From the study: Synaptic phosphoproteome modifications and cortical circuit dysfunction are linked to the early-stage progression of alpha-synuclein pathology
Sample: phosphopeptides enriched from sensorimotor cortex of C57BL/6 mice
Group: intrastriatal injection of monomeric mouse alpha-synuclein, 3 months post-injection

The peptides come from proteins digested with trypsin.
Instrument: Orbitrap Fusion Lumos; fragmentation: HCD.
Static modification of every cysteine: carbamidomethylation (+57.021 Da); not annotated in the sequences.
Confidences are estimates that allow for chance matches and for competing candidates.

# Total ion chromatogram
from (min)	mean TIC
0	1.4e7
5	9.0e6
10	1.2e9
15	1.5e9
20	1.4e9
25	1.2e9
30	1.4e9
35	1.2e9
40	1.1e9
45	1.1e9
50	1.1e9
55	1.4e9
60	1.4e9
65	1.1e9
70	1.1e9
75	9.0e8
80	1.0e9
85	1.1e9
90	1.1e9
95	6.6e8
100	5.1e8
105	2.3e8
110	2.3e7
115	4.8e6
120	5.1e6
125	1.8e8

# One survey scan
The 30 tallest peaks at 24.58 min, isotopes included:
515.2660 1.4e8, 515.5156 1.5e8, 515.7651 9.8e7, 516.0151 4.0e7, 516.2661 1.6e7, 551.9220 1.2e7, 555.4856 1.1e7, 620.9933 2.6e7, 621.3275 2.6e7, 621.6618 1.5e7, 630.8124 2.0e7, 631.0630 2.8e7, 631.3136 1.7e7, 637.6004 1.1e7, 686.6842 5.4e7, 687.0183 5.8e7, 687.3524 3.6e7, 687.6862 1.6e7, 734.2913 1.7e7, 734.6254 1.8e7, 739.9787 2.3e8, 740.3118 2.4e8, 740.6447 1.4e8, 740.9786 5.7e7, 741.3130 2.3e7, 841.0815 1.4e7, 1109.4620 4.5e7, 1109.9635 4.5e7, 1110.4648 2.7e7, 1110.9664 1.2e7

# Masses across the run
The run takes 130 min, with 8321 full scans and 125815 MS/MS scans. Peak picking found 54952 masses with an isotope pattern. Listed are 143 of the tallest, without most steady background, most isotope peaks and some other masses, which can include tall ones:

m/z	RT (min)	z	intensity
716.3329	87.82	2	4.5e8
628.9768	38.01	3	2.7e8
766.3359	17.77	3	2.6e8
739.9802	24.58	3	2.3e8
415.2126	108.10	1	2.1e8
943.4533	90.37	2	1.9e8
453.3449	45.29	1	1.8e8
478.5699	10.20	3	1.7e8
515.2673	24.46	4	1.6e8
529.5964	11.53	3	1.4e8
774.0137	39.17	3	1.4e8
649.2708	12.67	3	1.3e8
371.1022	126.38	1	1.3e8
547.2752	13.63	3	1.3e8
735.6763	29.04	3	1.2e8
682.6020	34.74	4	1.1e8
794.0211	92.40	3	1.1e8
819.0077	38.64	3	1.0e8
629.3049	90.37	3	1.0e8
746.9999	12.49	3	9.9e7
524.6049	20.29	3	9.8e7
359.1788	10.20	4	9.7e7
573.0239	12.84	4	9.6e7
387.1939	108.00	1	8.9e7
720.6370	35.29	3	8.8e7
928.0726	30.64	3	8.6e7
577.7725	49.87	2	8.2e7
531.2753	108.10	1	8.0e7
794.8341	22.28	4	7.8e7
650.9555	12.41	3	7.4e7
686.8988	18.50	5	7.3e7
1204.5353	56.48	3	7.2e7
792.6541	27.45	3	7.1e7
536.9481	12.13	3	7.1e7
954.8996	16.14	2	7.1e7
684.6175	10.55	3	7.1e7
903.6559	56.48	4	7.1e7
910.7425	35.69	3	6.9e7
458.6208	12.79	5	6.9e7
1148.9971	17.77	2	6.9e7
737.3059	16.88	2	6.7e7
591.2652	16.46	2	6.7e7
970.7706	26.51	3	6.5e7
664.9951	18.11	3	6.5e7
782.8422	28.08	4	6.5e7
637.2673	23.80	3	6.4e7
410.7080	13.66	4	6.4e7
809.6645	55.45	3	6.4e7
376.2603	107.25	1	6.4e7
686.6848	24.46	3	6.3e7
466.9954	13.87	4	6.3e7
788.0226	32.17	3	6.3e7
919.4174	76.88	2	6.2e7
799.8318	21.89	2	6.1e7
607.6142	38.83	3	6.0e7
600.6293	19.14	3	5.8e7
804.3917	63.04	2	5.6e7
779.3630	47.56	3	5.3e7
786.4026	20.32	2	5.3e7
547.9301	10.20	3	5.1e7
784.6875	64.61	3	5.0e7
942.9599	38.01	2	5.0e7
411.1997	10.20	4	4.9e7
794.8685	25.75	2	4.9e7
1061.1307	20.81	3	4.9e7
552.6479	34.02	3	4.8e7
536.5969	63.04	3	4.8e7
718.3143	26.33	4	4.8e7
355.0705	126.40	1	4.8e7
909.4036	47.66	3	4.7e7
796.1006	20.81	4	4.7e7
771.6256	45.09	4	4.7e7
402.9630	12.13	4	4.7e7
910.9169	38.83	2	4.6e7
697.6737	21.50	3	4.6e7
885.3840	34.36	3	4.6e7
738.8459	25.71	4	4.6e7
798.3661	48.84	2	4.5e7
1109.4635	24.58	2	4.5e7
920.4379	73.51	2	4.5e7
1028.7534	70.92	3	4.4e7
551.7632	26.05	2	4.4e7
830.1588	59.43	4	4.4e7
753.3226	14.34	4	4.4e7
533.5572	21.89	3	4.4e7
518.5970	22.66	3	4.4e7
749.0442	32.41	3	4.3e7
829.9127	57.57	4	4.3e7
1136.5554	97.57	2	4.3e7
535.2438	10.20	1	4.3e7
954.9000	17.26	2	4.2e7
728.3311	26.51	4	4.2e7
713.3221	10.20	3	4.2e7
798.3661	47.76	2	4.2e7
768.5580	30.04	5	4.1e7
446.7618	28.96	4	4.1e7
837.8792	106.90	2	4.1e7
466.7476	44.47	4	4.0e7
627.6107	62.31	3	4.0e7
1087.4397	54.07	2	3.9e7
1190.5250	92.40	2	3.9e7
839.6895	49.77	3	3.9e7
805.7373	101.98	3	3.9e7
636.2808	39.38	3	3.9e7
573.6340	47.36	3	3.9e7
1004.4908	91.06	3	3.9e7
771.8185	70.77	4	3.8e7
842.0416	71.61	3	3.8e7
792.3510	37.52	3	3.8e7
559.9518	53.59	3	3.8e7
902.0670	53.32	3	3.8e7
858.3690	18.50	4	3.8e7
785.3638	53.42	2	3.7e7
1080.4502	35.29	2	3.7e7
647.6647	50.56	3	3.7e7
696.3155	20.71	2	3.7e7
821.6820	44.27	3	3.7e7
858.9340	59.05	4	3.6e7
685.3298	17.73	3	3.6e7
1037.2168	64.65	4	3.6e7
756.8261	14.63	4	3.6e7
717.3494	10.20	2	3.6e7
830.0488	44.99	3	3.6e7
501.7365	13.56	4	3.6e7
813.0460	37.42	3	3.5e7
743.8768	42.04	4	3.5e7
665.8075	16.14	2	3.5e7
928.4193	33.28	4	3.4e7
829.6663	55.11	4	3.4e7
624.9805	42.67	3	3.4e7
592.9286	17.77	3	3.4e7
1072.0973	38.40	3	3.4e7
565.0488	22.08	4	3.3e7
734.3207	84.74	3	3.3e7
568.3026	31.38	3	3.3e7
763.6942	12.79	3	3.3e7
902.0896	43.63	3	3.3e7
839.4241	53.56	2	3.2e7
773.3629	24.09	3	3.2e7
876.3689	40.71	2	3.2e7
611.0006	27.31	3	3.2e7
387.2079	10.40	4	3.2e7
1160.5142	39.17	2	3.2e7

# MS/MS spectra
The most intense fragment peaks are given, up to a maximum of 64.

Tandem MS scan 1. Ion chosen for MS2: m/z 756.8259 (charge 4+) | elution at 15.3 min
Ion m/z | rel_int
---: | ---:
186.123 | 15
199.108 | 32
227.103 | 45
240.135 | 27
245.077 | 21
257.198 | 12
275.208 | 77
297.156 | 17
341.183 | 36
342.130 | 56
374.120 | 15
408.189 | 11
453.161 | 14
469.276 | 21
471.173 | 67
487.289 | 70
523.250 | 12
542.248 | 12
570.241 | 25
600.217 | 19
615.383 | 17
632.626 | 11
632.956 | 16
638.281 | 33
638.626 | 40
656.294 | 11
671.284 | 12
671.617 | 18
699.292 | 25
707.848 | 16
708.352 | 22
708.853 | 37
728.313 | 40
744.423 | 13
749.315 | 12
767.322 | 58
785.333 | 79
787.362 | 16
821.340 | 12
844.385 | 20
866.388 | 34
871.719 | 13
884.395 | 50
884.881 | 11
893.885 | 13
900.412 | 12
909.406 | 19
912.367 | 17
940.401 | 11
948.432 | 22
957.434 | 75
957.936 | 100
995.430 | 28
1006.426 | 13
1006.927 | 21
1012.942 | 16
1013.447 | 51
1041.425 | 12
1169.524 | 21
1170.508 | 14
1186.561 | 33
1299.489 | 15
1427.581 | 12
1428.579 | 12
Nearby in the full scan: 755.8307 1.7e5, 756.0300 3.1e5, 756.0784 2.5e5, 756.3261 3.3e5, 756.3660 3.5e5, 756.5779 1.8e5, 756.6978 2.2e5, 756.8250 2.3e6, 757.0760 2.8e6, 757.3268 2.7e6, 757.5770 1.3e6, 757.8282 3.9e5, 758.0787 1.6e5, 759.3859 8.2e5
Matched peaks: y2+ (275.21), y4+ (487.29), y5+ (615.38), y6+ (744.42), y16++ (1006.43), y16+++ (671.28), b6+ (656.29), b7+ (785.33), b8+ (884.40), b9+ (1013.45), y2-H2O+ (257.20), y4-H2O+ (469.28), y10-H3PO4+ (1186.56), y14-H3PO4++ (844.39), y16-H3PO4++ (957.43), b3-H2O+ (297.16), b5-H2O+ (523.25), b6-H2O+ (638.28), b7-H2O+ (767.32), b8-H2O+ (866.39), b9-H2O+ (995.43), internal GK (186.12), internal PE-CO (199.11), internal PE (227.10), internal ED (245.08), internal KPD (341.18), internal PED (342.13), internal EDE (374.12), internal PEDE (471.17), internal PEDEV (570.24), internal PEDEE (600.22), internal PEDEEK (728.31), y16+++ isotope (671.62), y16-H3PO4++ isotope (957.94), y16++ isotope (1006.93)
What it could be:
#1 EGKPEDEVEPEDEEKS[Phospho]DEEEKPDKK [0.90]

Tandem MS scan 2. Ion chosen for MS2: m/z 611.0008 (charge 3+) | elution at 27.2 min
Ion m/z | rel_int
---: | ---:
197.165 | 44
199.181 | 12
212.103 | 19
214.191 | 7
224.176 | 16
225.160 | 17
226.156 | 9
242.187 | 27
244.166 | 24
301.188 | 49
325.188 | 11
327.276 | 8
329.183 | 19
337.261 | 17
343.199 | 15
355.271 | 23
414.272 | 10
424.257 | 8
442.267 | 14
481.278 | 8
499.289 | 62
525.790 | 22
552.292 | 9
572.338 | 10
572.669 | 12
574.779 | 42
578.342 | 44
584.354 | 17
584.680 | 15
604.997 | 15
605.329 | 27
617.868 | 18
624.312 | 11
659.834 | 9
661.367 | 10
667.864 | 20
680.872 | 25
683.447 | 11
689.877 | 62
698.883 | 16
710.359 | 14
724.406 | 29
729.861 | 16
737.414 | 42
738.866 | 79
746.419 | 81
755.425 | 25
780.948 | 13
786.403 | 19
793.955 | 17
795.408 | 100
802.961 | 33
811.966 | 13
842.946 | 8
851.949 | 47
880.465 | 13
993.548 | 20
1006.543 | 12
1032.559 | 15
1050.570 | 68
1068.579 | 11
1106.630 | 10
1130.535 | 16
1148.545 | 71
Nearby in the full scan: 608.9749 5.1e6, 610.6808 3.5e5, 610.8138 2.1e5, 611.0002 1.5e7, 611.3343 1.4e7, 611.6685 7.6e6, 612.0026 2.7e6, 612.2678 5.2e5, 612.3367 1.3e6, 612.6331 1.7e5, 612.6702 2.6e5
Matched peaks: y2+ (244.17), y3+ (301.19), y5+ (499.29), y10+ (1148.55), y10++ (574.78), y11++ (624.31), y12++ (659.83), y13++ (710.36), y14++ (738.87), y15++ (795.41), y16++ (851.95), b2+ (242.19), b3+ (355.27), b7+ (683.45), b16++ (842.95), y2-H2O+ (226.16), y5-H2O+ (481.28), y10-H3PO4+ (1050.57), y10-H2O+ (1130.54), y10-H3PO4++ (525.79), y13-H3PO4++ (661.37), y14-H3PO4++ (689.88), y14-H2O++ (729.86), y15-H3PO4++ (746.42), y15-H2O++ (786.40), y16-H3PO4++ (802.96), b2-H2O+ (224.18), b2-NH3+ (225.16), b3-H2O+ (337.26), b12-H3PO4++ (617.87), b16-H3PO4++ (793.96), a2+ (214.19), a3+ (327.28), parent-H3PO4+++ (578.34), parent-H2O+++ (605.00), parent-NH3+++ (605.33), internal VPQ (325.19), internal GTAV (329.18), internal IGTA (343.20)
What it could be:
#1 KLIGTAVPQRTS[Phospho]PTGPK [0.85]
#2 KLIGTAVPQRT[Phospho]SPTGPK [0.10]
The site of the modification is ambiguous.

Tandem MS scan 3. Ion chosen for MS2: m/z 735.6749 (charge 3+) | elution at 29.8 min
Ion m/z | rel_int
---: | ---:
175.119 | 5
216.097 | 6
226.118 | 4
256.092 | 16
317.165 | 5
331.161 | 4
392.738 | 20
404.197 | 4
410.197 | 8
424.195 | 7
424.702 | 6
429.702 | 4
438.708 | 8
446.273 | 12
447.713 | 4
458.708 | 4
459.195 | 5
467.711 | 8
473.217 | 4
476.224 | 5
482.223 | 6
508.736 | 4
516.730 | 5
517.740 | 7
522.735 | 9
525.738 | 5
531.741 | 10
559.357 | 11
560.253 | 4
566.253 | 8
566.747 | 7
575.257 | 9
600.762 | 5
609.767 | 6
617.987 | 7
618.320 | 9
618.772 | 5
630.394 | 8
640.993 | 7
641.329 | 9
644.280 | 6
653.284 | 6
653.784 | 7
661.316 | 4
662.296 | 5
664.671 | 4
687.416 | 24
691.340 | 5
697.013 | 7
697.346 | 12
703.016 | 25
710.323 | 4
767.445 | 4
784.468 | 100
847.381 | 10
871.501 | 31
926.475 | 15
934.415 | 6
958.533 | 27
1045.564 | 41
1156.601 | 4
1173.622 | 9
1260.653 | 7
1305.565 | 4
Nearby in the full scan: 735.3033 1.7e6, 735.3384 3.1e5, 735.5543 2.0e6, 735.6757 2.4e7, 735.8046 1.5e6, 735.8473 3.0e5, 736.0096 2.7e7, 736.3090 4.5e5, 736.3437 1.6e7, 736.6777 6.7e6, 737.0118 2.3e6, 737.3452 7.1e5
Matched peaks: y1+ (175.12), y4+ (446.27), y5+ (559.36), y6+ (630.39), y7+ (687.42), y8+ (784.47), y8++ (392.74), y9+ (871.50), y10+ (958.53), y11+ (1045.56), y12+ (1173.62), y13+ (1260.65), y19++ (926.48), y19+++ (617.99), y8-NH3+ (767.45), y12-NH3+ (1156.60), b3-H3PO4+ (256.09), b8-H3PO4+ (710.32), b9-H3PO4+ (847.38), b9-H3PO4++ (424.20), b10-H3PO4+ (934.42), b10-H3PO4++ (467.71), b11-H3PO4++ (531.74), b12-H3PO4++ (575.26), b13-H3PO4++ (618.77), parent-H3PO4+++ (703.02), internal SQ (216.10), internal PGA (226.12), y19+++ isotope (618.32)
What it could be:
#1 DAS[Phospho]PGRGSHSQSSSPGALTLGR [0.99]

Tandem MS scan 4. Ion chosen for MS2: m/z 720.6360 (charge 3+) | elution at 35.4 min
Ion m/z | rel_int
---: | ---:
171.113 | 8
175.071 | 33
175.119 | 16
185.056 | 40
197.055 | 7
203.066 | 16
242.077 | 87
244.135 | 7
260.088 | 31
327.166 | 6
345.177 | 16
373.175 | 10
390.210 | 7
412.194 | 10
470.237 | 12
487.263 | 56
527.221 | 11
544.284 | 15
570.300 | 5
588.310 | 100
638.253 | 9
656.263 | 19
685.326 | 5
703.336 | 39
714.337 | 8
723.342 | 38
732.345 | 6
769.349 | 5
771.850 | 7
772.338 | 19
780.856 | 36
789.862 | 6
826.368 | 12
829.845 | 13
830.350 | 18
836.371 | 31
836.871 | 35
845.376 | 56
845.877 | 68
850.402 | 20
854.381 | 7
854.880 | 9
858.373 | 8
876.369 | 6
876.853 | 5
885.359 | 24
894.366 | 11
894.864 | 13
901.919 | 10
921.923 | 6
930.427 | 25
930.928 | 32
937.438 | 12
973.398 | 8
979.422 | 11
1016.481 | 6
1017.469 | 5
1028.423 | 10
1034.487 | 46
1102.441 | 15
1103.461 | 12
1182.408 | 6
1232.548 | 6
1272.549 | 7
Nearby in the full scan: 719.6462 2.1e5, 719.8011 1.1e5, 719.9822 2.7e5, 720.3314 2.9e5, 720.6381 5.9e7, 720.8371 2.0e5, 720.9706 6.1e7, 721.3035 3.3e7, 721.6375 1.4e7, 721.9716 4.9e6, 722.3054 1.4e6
Matched peaks: y1+ (175.12), y3+ (390.21), y4+ (487.26), y4++ (244.14), y5+ (588.31), y6+ (703.34), y7+ (850.40), y8+ (937.44), y9+ (1034.49), y13++ (772.34), y14++ (829.85), y15++ (894.37), y17++ (979.42), b2+ (203.07), b3+ (260.09), b4+ (373.18), y4-NH3+ (470.24), y5-H2O+ (570.30), y6-H2O+ (685.33), y9-H2O+ (1016.48), y9-NH3+ (1017.47), y11-H3PO4+ (1232.55), y13-H3PO4++ (723.34), y14-H3PO4++ (780.86), y15-H3PO4++ (845.38), y15-H2O++ (885.36), y16-H3PO4++ (901.92), y17-H3PO4++ (930.43), b2-H2O+ (185.06), b3-H2O+ (242.08), b10-H3PO4+ (1028.42), a2+ (175.07), a4+ (345.18), internal GL (171.11), y14++ isotope (830.35), y15-H3PO4++ isotope (845.88), y15++ isotope (894.86), y17-H3PO4++ isotope (930.93)
What it could be:
#1 DSGLEDGRES[Phospho]PSFDTPSQR [0.99]

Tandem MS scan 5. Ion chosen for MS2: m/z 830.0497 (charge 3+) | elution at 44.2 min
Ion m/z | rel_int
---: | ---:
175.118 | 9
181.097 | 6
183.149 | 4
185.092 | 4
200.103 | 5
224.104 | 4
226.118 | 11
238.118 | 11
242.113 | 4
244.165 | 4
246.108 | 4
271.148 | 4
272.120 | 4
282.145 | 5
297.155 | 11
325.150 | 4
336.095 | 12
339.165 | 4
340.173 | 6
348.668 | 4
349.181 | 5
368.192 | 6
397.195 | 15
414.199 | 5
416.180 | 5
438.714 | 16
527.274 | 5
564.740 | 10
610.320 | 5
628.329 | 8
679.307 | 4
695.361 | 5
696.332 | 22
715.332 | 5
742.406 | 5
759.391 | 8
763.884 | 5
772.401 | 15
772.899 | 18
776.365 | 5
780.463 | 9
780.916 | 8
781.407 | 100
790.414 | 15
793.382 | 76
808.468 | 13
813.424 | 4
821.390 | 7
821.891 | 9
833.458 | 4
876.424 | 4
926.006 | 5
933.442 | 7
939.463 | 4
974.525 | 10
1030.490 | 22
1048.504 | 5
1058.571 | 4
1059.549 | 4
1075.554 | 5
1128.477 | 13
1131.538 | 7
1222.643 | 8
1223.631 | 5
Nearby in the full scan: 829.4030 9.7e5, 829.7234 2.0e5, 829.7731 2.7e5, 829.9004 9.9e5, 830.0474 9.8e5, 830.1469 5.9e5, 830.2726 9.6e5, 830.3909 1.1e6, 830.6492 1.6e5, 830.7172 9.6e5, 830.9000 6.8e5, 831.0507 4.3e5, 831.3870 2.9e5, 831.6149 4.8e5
Matched peaks: y1+ (175.12), y3+ (349.18), y6+ (696.33), y6++ (348.67), y7+ (793.38), y7++ (397.20), y10+ (1128.48), y10++ (564.74), b3+ (246.11), y6-NH3+ (679.31), y8-H3PO4+ (876.42), y8-H3PO4++ (438.71), y9-H3PO4+ (933.44), y10-H3PO4+ (1030.49), y11-H3PO4+ (1131.54), b5-H2O+ (416.18), internal PGS-H2O (224.10), internal PGS (242.11), internal PPS (282.15), internal PGT[Phospho] (336.10), internal PGSTA (414.20)
What it could be:
#1 SGTSTPTTPGSTAITPGT[Phospho]PPSYSSR [0.90]

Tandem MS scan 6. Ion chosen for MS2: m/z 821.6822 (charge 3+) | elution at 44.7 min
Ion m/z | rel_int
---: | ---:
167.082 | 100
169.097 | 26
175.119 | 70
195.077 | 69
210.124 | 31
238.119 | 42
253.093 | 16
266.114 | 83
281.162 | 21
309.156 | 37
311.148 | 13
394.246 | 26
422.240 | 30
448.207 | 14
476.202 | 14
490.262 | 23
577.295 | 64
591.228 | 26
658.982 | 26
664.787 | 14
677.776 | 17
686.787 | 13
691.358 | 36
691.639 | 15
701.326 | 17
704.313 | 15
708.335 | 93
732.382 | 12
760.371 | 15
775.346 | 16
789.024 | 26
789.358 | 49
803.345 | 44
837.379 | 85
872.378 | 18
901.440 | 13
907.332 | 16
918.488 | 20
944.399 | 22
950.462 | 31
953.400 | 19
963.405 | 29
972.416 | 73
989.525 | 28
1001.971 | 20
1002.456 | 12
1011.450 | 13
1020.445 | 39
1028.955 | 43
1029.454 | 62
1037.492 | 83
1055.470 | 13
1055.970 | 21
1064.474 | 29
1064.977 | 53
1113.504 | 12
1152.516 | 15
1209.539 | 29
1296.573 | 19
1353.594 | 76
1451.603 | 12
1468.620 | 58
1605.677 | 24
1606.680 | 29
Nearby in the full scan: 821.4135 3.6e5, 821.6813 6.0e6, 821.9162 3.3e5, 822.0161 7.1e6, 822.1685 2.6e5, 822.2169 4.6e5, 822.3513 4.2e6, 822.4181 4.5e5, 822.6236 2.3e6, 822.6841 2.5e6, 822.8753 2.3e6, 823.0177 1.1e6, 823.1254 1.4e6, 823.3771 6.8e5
Matched peaks: y1+ (175.12), y4+ (490.26), y5+ (577.30), y6+ (708.34), y7+ (837.38), y8+ (950.46), y9+ (1037.49), y10+ (1152.52), y11+ (1209.54), y12+ (1296.57), y13+ (1353.59), y14+ (1468.62), y15+ (1605.68), y15++ (803.35), y19++ (972.42), y20++ (1028.96), y21++ (1064.47), y14-NH3+ (1451.60), y19-H2O++ (963.41), y20-NH3++ (1020.45), y21-H2O++ (1055.47), b3-H3PO4+ (238.12), b4-H3PO4+ (309.16), b5-H3PO4+ (422.24), b9-H3PO4+ (760.37), b15-H3PO4++ (664.79), parent-H3PO4+++ (789.02), internal PA (169.10), internal HD (253.09), parent-H3PO4+++ isotope (789.36), y20++ isotope (1029.45), y21-H2O++ isotope (1055.97), y21++ isotope (1064.98), y15+ isotope (1606.68)
What it could be:
#1 AS[Phospho]PALGSGHHDGSGDSLEMSSLDR [0.99]

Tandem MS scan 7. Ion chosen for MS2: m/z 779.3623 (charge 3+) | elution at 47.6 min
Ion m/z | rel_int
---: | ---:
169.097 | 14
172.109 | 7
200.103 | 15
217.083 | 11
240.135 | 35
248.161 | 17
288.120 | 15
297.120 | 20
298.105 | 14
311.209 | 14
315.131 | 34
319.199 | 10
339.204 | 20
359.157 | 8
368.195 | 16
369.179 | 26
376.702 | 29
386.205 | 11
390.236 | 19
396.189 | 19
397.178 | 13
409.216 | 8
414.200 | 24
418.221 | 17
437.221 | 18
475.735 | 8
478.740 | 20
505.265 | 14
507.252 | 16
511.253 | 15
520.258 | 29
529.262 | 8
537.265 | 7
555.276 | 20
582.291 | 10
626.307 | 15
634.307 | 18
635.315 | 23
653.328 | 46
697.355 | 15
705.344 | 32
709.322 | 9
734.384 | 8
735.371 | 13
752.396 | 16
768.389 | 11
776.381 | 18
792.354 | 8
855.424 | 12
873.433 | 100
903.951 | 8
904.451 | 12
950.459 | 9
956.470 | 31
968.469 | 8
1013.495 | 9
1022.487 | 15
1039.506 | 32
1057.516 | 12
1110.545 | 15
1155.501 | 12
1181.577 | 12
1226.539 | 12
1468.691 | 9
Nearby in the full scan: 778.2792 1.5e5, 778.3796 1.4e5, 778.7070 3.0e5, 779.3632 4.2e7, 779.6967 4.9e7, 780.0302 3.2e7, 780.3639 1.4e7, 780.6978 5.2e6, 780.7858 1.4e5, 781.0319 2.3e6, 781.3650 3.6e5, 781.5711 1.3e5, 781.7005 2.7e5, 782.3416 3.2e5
Matched peaks: y2+ (248.16), y3+ (319.20), y4+ (390.24), y5+ (505.27), y6+ (634.31), y7+ (705.34), y8+ (776.38), y9+ (873.43), y9++ (437.22), y11+ (1155.50), y12+ (1226.54), b2+ (200.10), b3+ (315.13), b4+ (414.20), b5+ (511.25), b6+ (582.29), b7+ (653.33), b8+ (752.40), b10+ (968.47), b11+ (1039.51), b12+ (1110.55), b13+ (1181.58), y9-H2O+ (855.42), y10-H3PO4+ (956.47), y10-H3PO4++ (478.74), y11-H3PO4+ (1057.52), y11-H3PO4++ (529.26), b3-H2O+ (297.12), b3-NH3+ (298.11), b4-H2O+ (396.19), b7-H2O+ (635.32), b8-H2O+ (734.38), b8-NH3+ (735.37), b10-H2O+ (950.46), b11-NH3+ (1022.49), a2+ (172.11), a4+ (386.21), internal PA (169.10), internal TD (217.08), internal PAA (240.14), internal TDA (288.12), internal VPAA (339.20), internal TDAA (359.16), internal PAAE (369.18), internal PAAVTD (555.28)
What it could be:
#1 QADVPAAVTDAAATT[Phospho]PAAEDAATK [0.98]

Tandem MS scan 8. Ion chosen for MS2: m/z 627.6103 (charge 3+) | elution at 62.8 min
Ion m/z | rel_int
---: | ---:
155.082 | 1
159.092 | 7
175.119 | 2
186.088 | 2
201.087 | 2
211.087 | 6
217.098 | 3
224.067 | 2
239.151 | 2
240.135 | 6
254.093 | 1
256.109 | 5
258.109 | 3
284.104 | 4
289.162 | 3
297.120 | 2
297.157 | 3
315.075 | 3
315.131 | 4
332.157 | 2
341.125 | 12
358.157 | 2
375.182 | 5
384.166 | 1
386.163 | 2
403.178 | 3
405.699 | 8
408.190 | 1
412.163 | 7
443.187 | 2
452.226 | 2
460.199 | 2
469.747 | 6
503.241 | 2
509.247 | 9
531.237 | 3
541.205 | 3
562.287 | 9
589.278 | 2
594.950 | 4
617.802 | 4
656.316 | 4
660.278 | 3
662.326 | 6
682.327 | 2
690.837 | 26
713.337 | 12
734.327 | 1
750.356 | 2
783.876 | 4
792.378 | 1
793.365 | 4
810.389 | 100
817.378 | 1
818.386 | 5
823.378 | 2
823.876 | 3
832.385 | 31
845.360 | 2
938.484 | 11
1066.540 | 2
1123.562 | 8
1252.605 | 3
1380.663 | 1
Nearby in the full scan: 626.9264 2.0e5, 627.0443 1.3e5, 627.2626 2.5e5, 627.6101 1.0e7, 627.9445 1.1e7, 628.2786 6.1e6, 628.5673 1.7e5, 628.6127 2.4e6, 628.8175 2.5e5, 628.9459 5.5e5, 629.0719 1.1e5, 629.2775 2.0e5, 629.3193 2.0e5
Matched peaks: y1+ (175.12), y3+ (289.16), y4+ (452.23), y5+ (509.25), y6+ (656.32), y7+ (713.34), y8+ (810.39), y8++ (405.70), y9+ (938.48), y9++ (469.75), y10+ (1066.54), y11+ (1123.56), y11++ (562.29), y12+ (1252.61), y13++ (662.33), y14+ (1380.66), y14++ (690.84), y15++ (783.88), b2+ (315.08), y8-NH3+ (793.37), y12-H2O++ (617.80), y14-NH3++ (682.33), y16-H3PO4++ (818.39), b2-H3PO4+ (217.10), b3-H3PO4+ (403.18), b4-H3PO4+ (460.20), b5-H3PO4+ (531.24), b6-H3PO4+ (660.28), b8-H3PO4+ (845.36), parent-H3PO4+++ (594.95), internal PG (155.08), internal GQ (186.09), internal AE (201.09), internal GAE (258.11), internal EGQ-H2O (297.12), internal EGQ (315.13), imm. W (159.09)
What it could be:
#1 FS[Phospho]WGAEGQKPGFGYGGR [0.99]

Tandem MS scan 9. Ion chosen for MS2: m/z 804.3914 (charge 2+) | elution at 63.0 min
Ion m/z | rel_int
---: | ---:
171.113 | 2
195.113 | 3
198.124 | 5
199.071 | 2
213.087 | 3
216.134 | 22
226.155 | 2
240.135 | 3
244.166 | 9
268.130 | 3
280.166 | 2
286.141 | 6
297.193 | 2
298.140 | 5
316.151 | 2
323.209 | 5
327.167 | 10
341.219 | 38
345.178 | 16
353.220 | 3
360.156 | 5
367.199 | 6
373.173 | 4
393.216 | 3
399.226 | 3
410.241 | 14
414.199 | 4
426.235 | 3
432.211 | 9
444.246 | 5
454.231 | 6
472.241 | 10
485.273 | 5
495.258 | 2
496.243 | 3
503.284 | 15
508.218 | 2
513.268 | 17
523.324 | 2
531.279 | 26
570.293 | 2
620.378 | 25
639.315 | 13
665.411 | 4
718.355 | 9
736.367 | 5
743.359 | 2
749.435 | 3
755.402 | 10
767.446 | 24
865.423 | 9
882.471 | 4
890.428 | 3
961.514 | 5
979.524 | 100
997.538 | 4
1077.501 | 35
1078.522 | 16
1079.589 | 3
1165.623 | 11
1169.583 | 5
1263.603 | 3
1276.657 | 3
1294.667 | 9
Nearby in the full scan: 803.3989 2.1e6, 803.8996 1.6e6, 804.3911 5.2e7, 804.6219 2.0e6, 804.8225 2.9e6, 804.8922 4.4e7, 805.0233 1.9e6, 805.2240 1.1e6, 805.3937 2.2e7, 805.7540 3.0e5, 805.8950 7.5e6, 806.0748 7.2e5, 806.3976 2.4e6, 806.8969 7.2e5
Matched peaks: y2+ (244.17), y3+ (341.22), y4+ (508.22), y6+ (718.36), y7+ (865.42), y9+ (1077.50), y11+ (1263.60), b2+ (216.13), b3+ (345.18), b4+ (432.21), b5+ (531.28), b7+ (743.36), b8+ (890.43), y2-H2O+ (226.16), y3-H2O+ (323.21), y4-H3PO4+ (410.24), y5-H3PO4+ (523.32), y6-H3PO4+ (620.38), y7-H3PO4+ (767.45), y8-H3PO4+ (882.47), y9-H3PO4+ (979.52), y11-H3PO4+ (1165.62), y12-H3PO4+ (1294.67), b2-H2O+ (198.12), b3-H2O+ (327.17), b4-H2O+ (414.20), b5-H2O+ (513.27), b11-H3PO4+ (1169.58), a5+ (503.28), parent-H3PO4++ (755.40), internal PP (195.11), internal PD (213.09), internal ESV-H2O (298.14), internal ESV (316.15), internal PDF (360.16), internal KESV (444.25), internal PDFPL (570.29)
What it could be:
#1 SKESVPDFPLS[Phospho]PPK [0.99]

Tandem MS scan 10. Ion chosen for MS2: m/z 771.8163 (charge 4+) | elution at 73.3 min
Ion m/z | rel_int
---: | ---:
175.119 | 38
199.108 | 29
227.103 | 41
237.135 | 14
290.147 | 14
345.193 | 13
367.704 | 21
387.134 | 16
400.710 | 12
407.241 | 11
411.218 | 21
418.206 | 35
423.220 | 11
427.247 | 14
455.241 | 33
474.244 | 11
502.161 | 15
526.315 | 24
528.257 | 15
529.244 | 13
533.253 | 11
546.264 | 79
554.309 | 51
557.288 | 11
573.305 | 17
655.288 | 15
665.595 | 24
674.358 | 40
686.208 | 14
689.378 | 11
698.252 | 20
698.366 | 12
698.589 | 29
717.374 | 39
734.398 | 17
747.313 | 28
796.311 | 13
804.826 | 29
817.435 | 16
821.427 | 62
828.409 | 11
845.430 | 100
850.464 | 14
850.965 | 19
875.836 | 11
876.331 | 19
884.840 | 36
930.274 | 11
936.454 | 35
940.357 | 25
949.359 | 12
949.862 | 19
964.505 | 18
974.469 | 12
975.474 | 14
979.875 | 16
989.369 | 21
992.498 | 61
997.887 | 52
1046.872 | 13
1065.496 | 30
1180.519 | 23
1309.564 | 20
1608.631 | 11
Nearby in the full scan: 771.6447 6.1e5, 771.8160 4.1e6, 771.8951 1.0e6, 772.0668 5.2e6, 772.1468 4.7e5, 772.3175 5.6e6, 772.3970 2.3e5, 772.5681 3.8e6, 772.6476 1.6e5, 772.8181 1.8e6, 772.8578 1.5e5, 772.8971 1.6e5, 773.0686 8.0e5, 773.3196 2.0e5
Matched peaks: y1+ (175.12), y2+ (290.15), y3+ (418.21), y4+ (546.26), y5+ (674.36), y6+ (821.43), y6++ (411.22), y7+ (936.45), y8+ (1065.50), y8++ (533.25), y9+ (1180.52), y10+ (1309.56), y10++ (655.29), y16++ (1046.87), y16+++ (698.25), b4+ (455.24), b5+ (554.31), b6+ (717.37), b7+ (845.43), b7++ (423.22), b8+ (992.50), y4-H2O+ (528.26), y13-H3PO4+ (1608.63), y13-H3PO4++ (804.83), y14-H3PO4++ (884.84), y15-H3PO4++ (949.36), y16-H3PO4++ (997.89), b7-NH3+ (828.41), b8-NH3+ (975.47), a4+ (427.25), a5+ (526.32), a6+ (689.38), a7+ (817.44), a8+ (964.51), parent-H3PO4++++ (747.31), internal PE-CO (199.11), internal PE (227.10), internal HV (237.14), internal PEC (387.13), internal GIHV (407.24), internal PECD (502.16), y16+++ isotope (698.59), y15-H3PO4++ isotope (949.86)
What it could be:
#1 FGIHVYQFPECDS[Phospho]DEDEDFKQQDR [0.99]

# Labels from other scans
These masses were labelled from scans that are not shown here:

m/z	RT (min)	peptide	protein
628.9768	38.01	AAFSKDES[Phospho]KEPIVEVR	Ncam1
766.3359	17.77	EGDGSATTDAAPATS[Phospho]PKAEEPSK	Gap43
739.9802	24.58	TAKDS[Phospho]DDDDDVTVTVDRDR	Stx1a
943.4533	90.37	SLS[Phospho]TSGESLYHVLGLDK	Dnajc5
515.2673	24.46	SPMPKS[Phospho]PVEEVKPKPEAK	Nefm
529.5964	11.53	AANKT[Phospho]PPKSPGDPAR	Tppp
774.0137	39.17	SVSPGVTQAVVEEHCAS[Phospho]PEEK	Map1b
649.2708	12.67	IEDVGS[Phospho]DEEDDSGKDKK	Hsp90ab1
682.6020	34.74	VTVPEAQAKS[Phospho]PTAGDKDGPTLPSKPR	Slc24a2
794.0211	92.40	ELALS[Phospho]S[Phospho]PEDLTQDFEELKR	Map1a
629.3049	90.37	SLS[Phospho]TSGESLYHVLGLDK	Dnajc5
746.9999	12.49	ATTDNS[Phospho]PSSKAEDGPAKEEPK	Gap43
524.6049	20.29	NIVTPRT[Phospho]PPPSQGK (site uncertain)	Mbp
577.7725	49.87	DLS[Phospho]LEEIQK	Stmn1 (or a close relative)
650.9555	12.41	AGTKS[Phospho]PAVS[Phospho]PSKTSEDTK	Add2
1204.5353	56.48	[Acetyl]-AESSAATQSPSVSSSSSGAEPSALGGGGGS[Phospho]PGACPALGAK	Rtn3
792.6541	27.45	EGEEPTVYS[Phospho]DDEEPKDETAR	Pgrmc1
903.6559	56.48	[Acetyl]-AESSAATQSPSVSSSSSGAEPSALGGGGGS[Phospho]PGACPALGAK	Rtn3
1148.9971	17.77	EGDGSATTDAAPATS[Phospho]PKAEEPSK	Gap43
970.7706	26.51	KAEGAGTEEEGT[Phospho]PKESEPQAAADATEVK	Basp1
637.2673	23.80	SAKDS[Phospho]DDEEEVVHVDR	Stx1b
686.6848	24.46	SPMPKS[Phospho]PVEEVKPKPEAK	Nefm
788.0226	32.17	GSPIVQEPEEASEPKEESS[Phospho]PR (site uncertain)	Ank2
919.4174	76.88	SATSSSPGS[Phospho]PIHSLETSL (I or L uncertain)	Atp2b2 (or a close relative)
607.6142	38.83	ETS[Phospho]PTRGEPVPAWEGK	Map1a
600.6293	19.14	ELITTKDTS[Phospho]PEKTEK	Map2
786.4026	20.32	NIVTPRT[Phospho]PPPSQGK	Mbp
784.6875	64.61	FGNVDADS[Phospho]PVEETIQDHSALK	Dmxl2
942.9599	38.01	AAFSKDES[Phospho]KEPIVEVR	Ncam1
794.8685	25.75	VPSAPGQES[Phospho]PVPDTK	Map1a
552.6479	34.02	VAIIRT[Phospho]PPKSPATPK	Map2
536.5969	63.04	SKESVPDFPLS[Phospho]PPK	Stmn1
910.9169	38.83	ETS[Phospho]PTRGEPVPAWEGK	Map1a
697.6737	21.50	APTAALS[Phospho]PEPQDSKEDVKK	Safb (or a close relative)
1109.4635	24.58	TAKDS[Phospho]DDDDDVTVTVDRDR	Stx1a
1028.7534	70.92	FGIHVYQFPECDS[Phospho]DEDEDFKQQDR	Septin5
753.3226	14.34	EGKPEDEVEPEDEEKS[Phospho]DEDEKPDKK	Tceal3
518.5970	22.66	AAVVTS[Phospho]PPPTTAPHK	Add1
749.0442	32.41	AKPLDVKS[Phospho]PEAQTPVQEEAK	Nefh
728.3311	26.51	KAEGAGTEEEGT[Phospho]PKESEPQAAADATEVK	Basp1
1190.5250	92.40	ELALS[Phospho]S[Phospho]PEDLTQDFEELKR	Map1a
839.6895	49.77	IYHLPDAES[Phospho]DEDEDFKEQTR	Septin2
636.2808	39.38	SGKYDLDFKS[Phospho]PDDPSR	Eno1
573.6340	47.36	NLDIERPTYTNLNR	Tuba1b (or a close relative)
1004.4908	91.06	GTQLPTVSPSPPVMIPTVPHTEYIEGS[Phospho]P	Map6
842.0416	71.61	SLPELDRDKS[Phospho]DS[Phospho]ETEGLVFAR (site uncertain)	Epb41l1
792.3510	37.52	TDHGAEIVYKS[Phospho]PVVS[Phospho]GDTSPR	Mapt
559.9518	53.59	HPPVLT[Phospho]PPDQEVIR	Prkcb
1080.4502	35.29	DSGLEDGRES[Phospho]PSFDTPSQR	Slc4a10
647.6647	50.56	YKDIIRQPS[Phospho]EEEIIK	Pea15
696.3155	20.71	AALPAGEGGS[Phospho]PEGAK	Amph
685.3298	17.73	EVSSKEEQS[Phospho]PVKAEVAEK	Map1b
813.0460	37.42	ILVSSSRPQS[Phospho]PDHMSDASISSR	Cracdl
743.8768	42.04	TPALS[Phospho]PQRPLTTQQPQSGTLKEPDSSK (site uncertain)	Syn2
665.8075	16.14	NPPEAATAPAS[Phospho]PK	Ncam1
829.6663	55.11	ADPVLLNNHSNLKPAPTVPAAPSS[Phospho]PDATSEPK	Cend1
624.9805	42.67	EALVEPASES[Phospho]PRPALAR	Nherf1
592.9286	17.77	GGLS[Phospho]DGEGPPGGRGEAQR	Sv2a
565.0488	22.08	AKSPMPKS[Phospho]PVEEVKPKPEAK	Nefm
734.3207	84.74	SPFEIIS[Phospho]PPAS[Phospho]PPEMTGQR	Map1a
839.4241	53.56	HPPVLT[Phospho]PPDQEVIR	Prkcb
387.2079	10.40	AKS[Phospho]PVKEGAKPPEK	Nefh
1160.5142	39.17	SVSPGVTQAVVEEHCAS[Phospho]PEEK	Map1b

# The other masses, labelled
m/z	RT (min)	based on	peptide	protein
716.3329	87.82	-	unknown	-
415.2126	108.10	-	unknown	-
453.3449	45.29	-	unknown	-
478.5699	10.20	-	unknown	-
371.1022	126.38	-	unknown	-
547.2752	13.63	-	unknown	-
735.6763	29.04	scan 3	DAS[Phospho]PGRGSHSQSSSPGALTLGR	Syn1
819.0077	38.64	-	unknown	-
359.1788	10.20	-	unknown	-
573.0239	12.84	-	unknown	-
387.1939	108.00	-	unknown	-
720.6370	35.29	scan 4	DSGLEDGRES[Phospho]PSFDTPSQR	Slc4a10
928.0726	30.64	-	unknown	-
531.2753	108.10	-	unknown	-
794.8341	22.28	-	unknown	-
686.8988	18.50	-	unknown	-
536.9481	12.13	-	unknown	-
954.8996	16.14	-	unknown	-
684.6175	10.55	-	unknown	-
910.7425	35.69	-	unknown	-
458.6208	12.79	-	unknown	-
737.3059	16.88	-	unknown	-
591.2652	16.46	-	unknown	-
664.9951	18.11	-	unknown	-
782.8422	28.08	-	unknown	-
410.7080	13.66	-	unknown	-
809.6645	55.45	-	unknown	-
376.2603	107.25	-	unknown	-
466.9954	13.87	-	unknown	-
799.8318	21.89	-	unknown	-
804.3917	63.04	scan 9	SKESVPDFPLS[Phospho]PPK	Stmn1
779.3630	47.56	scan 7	QADVPAAVTDAAATT[Phospho]PAAEDAATK	Gap43
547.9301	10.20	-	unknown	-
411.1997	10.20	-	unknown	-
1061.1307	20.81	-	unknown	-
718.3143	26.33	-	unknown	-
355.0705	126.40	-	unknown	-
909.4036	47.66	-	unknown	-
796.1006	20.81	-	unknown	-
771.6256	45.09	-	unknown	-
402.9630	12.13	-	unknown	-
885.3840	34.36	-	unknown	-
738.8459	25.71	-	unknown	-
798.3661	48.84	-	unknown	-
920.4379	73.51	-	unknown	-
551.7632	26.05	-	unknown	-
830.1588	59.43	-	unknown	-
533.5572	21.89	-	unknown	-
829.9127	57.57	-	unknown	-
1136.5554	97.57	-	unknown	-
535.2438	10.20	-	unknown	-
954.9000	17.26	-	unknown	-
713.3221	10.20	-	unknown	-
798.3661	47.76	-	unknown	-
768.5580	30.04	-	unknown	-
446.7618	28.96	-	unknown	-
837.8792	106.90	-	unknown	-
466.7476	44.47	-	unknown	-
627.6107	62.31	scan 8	FS[Phospho]WGAEGQKPGFGYGGR	Mbp (or a close relative)
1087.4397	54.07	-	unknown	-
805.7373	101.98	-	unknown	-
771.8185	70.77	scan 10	FGIHVYQFPECDS[Phospho]DEDEDFKQQDR	Septin5
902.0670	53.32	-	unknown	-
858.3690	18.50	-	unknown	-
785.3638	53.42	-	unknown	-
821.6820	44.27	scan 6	AS[Phospho]PALGSGHHDGSGDSLEMSSLDR	Tomm70
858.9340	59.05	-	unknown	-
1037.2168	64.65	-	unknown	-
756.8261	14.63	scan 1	EGKPEDEVEPEDEEKS[Phospho]DEEEKPDKK	a variant or close relative of Tceal3
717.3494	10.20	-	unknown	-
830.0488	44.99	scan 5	SGTSTPTTPGSTAITPGT[Phospho]PPSYSSR	Map2
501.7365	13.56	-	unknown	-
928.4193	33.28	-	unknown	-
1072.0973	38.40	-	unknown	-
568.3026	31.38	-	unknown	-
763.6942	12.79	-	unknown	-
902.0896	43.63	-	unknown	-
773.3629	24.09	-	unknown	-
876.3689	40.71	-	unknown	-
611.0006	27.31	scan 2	KLIGTAVPQRTS[Phospho]PTGPK (site uncertain)	Mapre3

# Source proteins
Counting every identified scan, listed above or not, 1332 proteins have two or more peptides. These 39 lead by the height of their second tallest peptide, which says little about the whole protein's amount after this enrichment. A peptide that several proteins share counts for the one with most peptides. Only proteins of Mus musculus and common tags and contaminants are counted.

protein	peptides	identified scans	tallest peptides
Neuromodulin (Gap43, P06837)	13	53	2.6e8 9.9e7 5.3e7
Microtubule-associated protein 1A (Map1a, Q9QYR6)	71	291	1.1e8 6.0e7 4.9e7
Stathmin (Stmn1, P54227)	15	63	8.2e7 5.6e7 2.7e7
Microtubule-associated protein 2 (Map2, P20357)	46	181	5.8e7 4.8e7 4.1e7
Dihydropyrimidinase-related protein 2 (Dpysl2, O08553)	31	102	1.3e8 4.6e7 2.5e7
Microtubule-associated protein 1B (Map1b, P14873)	55	243	1.4e8 3.6e7 3.0e7
Transcription elongation factor A protein-like 3 (Tceal3, Q8R0A5)	10	36	4.4e7 3.6e7 1.8e7
Neural cell adhesion molecule 1 (Ncam1, P13595)	19	54	2.7e8 3.5e7 9.4e6
Neurofilament medium polypeptide (Nefm, P08553)	22	128	1.6e8 3.3e7 1.5e7
Neurofilament heavy polypeptide (Nefh, P19246)	48	136	4.3e7 3.2e7 2.3e7
Isoform Beta-II of Protein kinase C beta type (Prkcb, P68404-2)	13	36	3.8e7 3.2e7 2.1e6
Tubulin polymerization-promoting protein (Tppp, Q7TQD2)	8	43	1.4e8 3.1e7 3.1e7
Beta-adducin (Add2, Q9QYB8)	20	54	7.4e7 3.0e7 2.9e7
Astrocytic phosphoprotein PEA-15 (Pea15, Q62048)	3	12	3.7e7 3.0e7 1.7e7
Alpha-adducin (Add1, Q9QYC0)	27	97	4.4e7 2.6e7 6.2e6
Heat shock protein HSP 90-beta (Hsp90ab1, P11499)	11	29	1.3e8 2.6e7 3.6e6
AP-3 complex subunit delta-1 (Ap3d1, O54774)	5	25	3.1e7 2.6e7 1.5e7
Brain acid soluble protein 1 (Basp1, Q91XV3)	19	109	6.5e7 2.4e7 1.7e7
Catenin alpha-2 (Ctnna2, Q61301)	8	22	2.4e7 2.3e7 3.4e6
Synapsin-1 (Syn1, O88935)	22	79	1.2e8 2.2e7 2.1e7
Tubulin alpha-1B chain (Tuba1b, P05213) (or a close relative)	27	158	3.9e7 2.1e7 1.9e7
Microtubule-associated protein tau (Mapt, P10637)	24	107	3.8e7 2.1e7 1.9e7
Synaptic vesicle glycoprotein 2A (Sv2a, Q9JIS5)	5	25	3.4e7 2.1e7 1.3e7
SRC kinase signaling inhibitor 1 (Srcin1, Q9QWI6)	25	69	3.0e7 2.0e7 3.5e6
Actin, cytoplasmic 2 (Actg1, P63260)	24	142	3.2e7 1.9e7 1.3e7
Myelin basic protein (Mbp, P04370)	9	57	9.8e7 1.7e7 1.4e7
Elongation factor 1-delta (Eef1d, Q91VK2)	3	13	1.8e7 1.7e7 0
Tubulin beta-2A chain (Tubb2a, Q7TMM9)	28	122	1.9e7 1.6e7 1.3e7
Myelin proteolipid protein (Plp1, P60202)	9	64	2.0e7 1.6e7 8.6e6
Protein bassoon (Bsn, O88737)	36	81	1.7e7 1.5e7 9.5e6
Myc box-dependent-interacting protein 1 (Bin1, O08539)	8	48	2.0e7 1.4e7 4.4e6
Fructose-bisphosphate aldolase A (Aldoa, P05064)	19	46	1.5e7 1.4e7 4.5e6
Sodium-driven chloride bicarbonate exchanger (Slc4a10, Q5DTL9)	6	16	8.8e7 1.4e7 3.0e5
Reticulon-4 (Rtn4, Q99P72)	20	88	1.9e7 1.3e7 1.1e7
Syntaxin-1A (Stx1a, O35526)	13	55	2.3e8 1.3e7 3.5e6
Protein kinase C gamma type (Prkcg, P63318)	13	39	4.8e7 1.3e7 1.1e7
Neuronal membrane glycoprotein M6-b (Gpm6b, P35803)	5	13	1.9e7 1.3e7 3.6e6
Calcium/calmodulin-dependent protein kinase type II subunit alpha (Camk2a, P11798)	30	119	2.7e7 1.2e7 6.2e6
SH3-containing GRB2-like protein 3-interacting protein 1 (Sgip1, Q8VD37)	22	113	1.7e7 1.2e7 9.3e6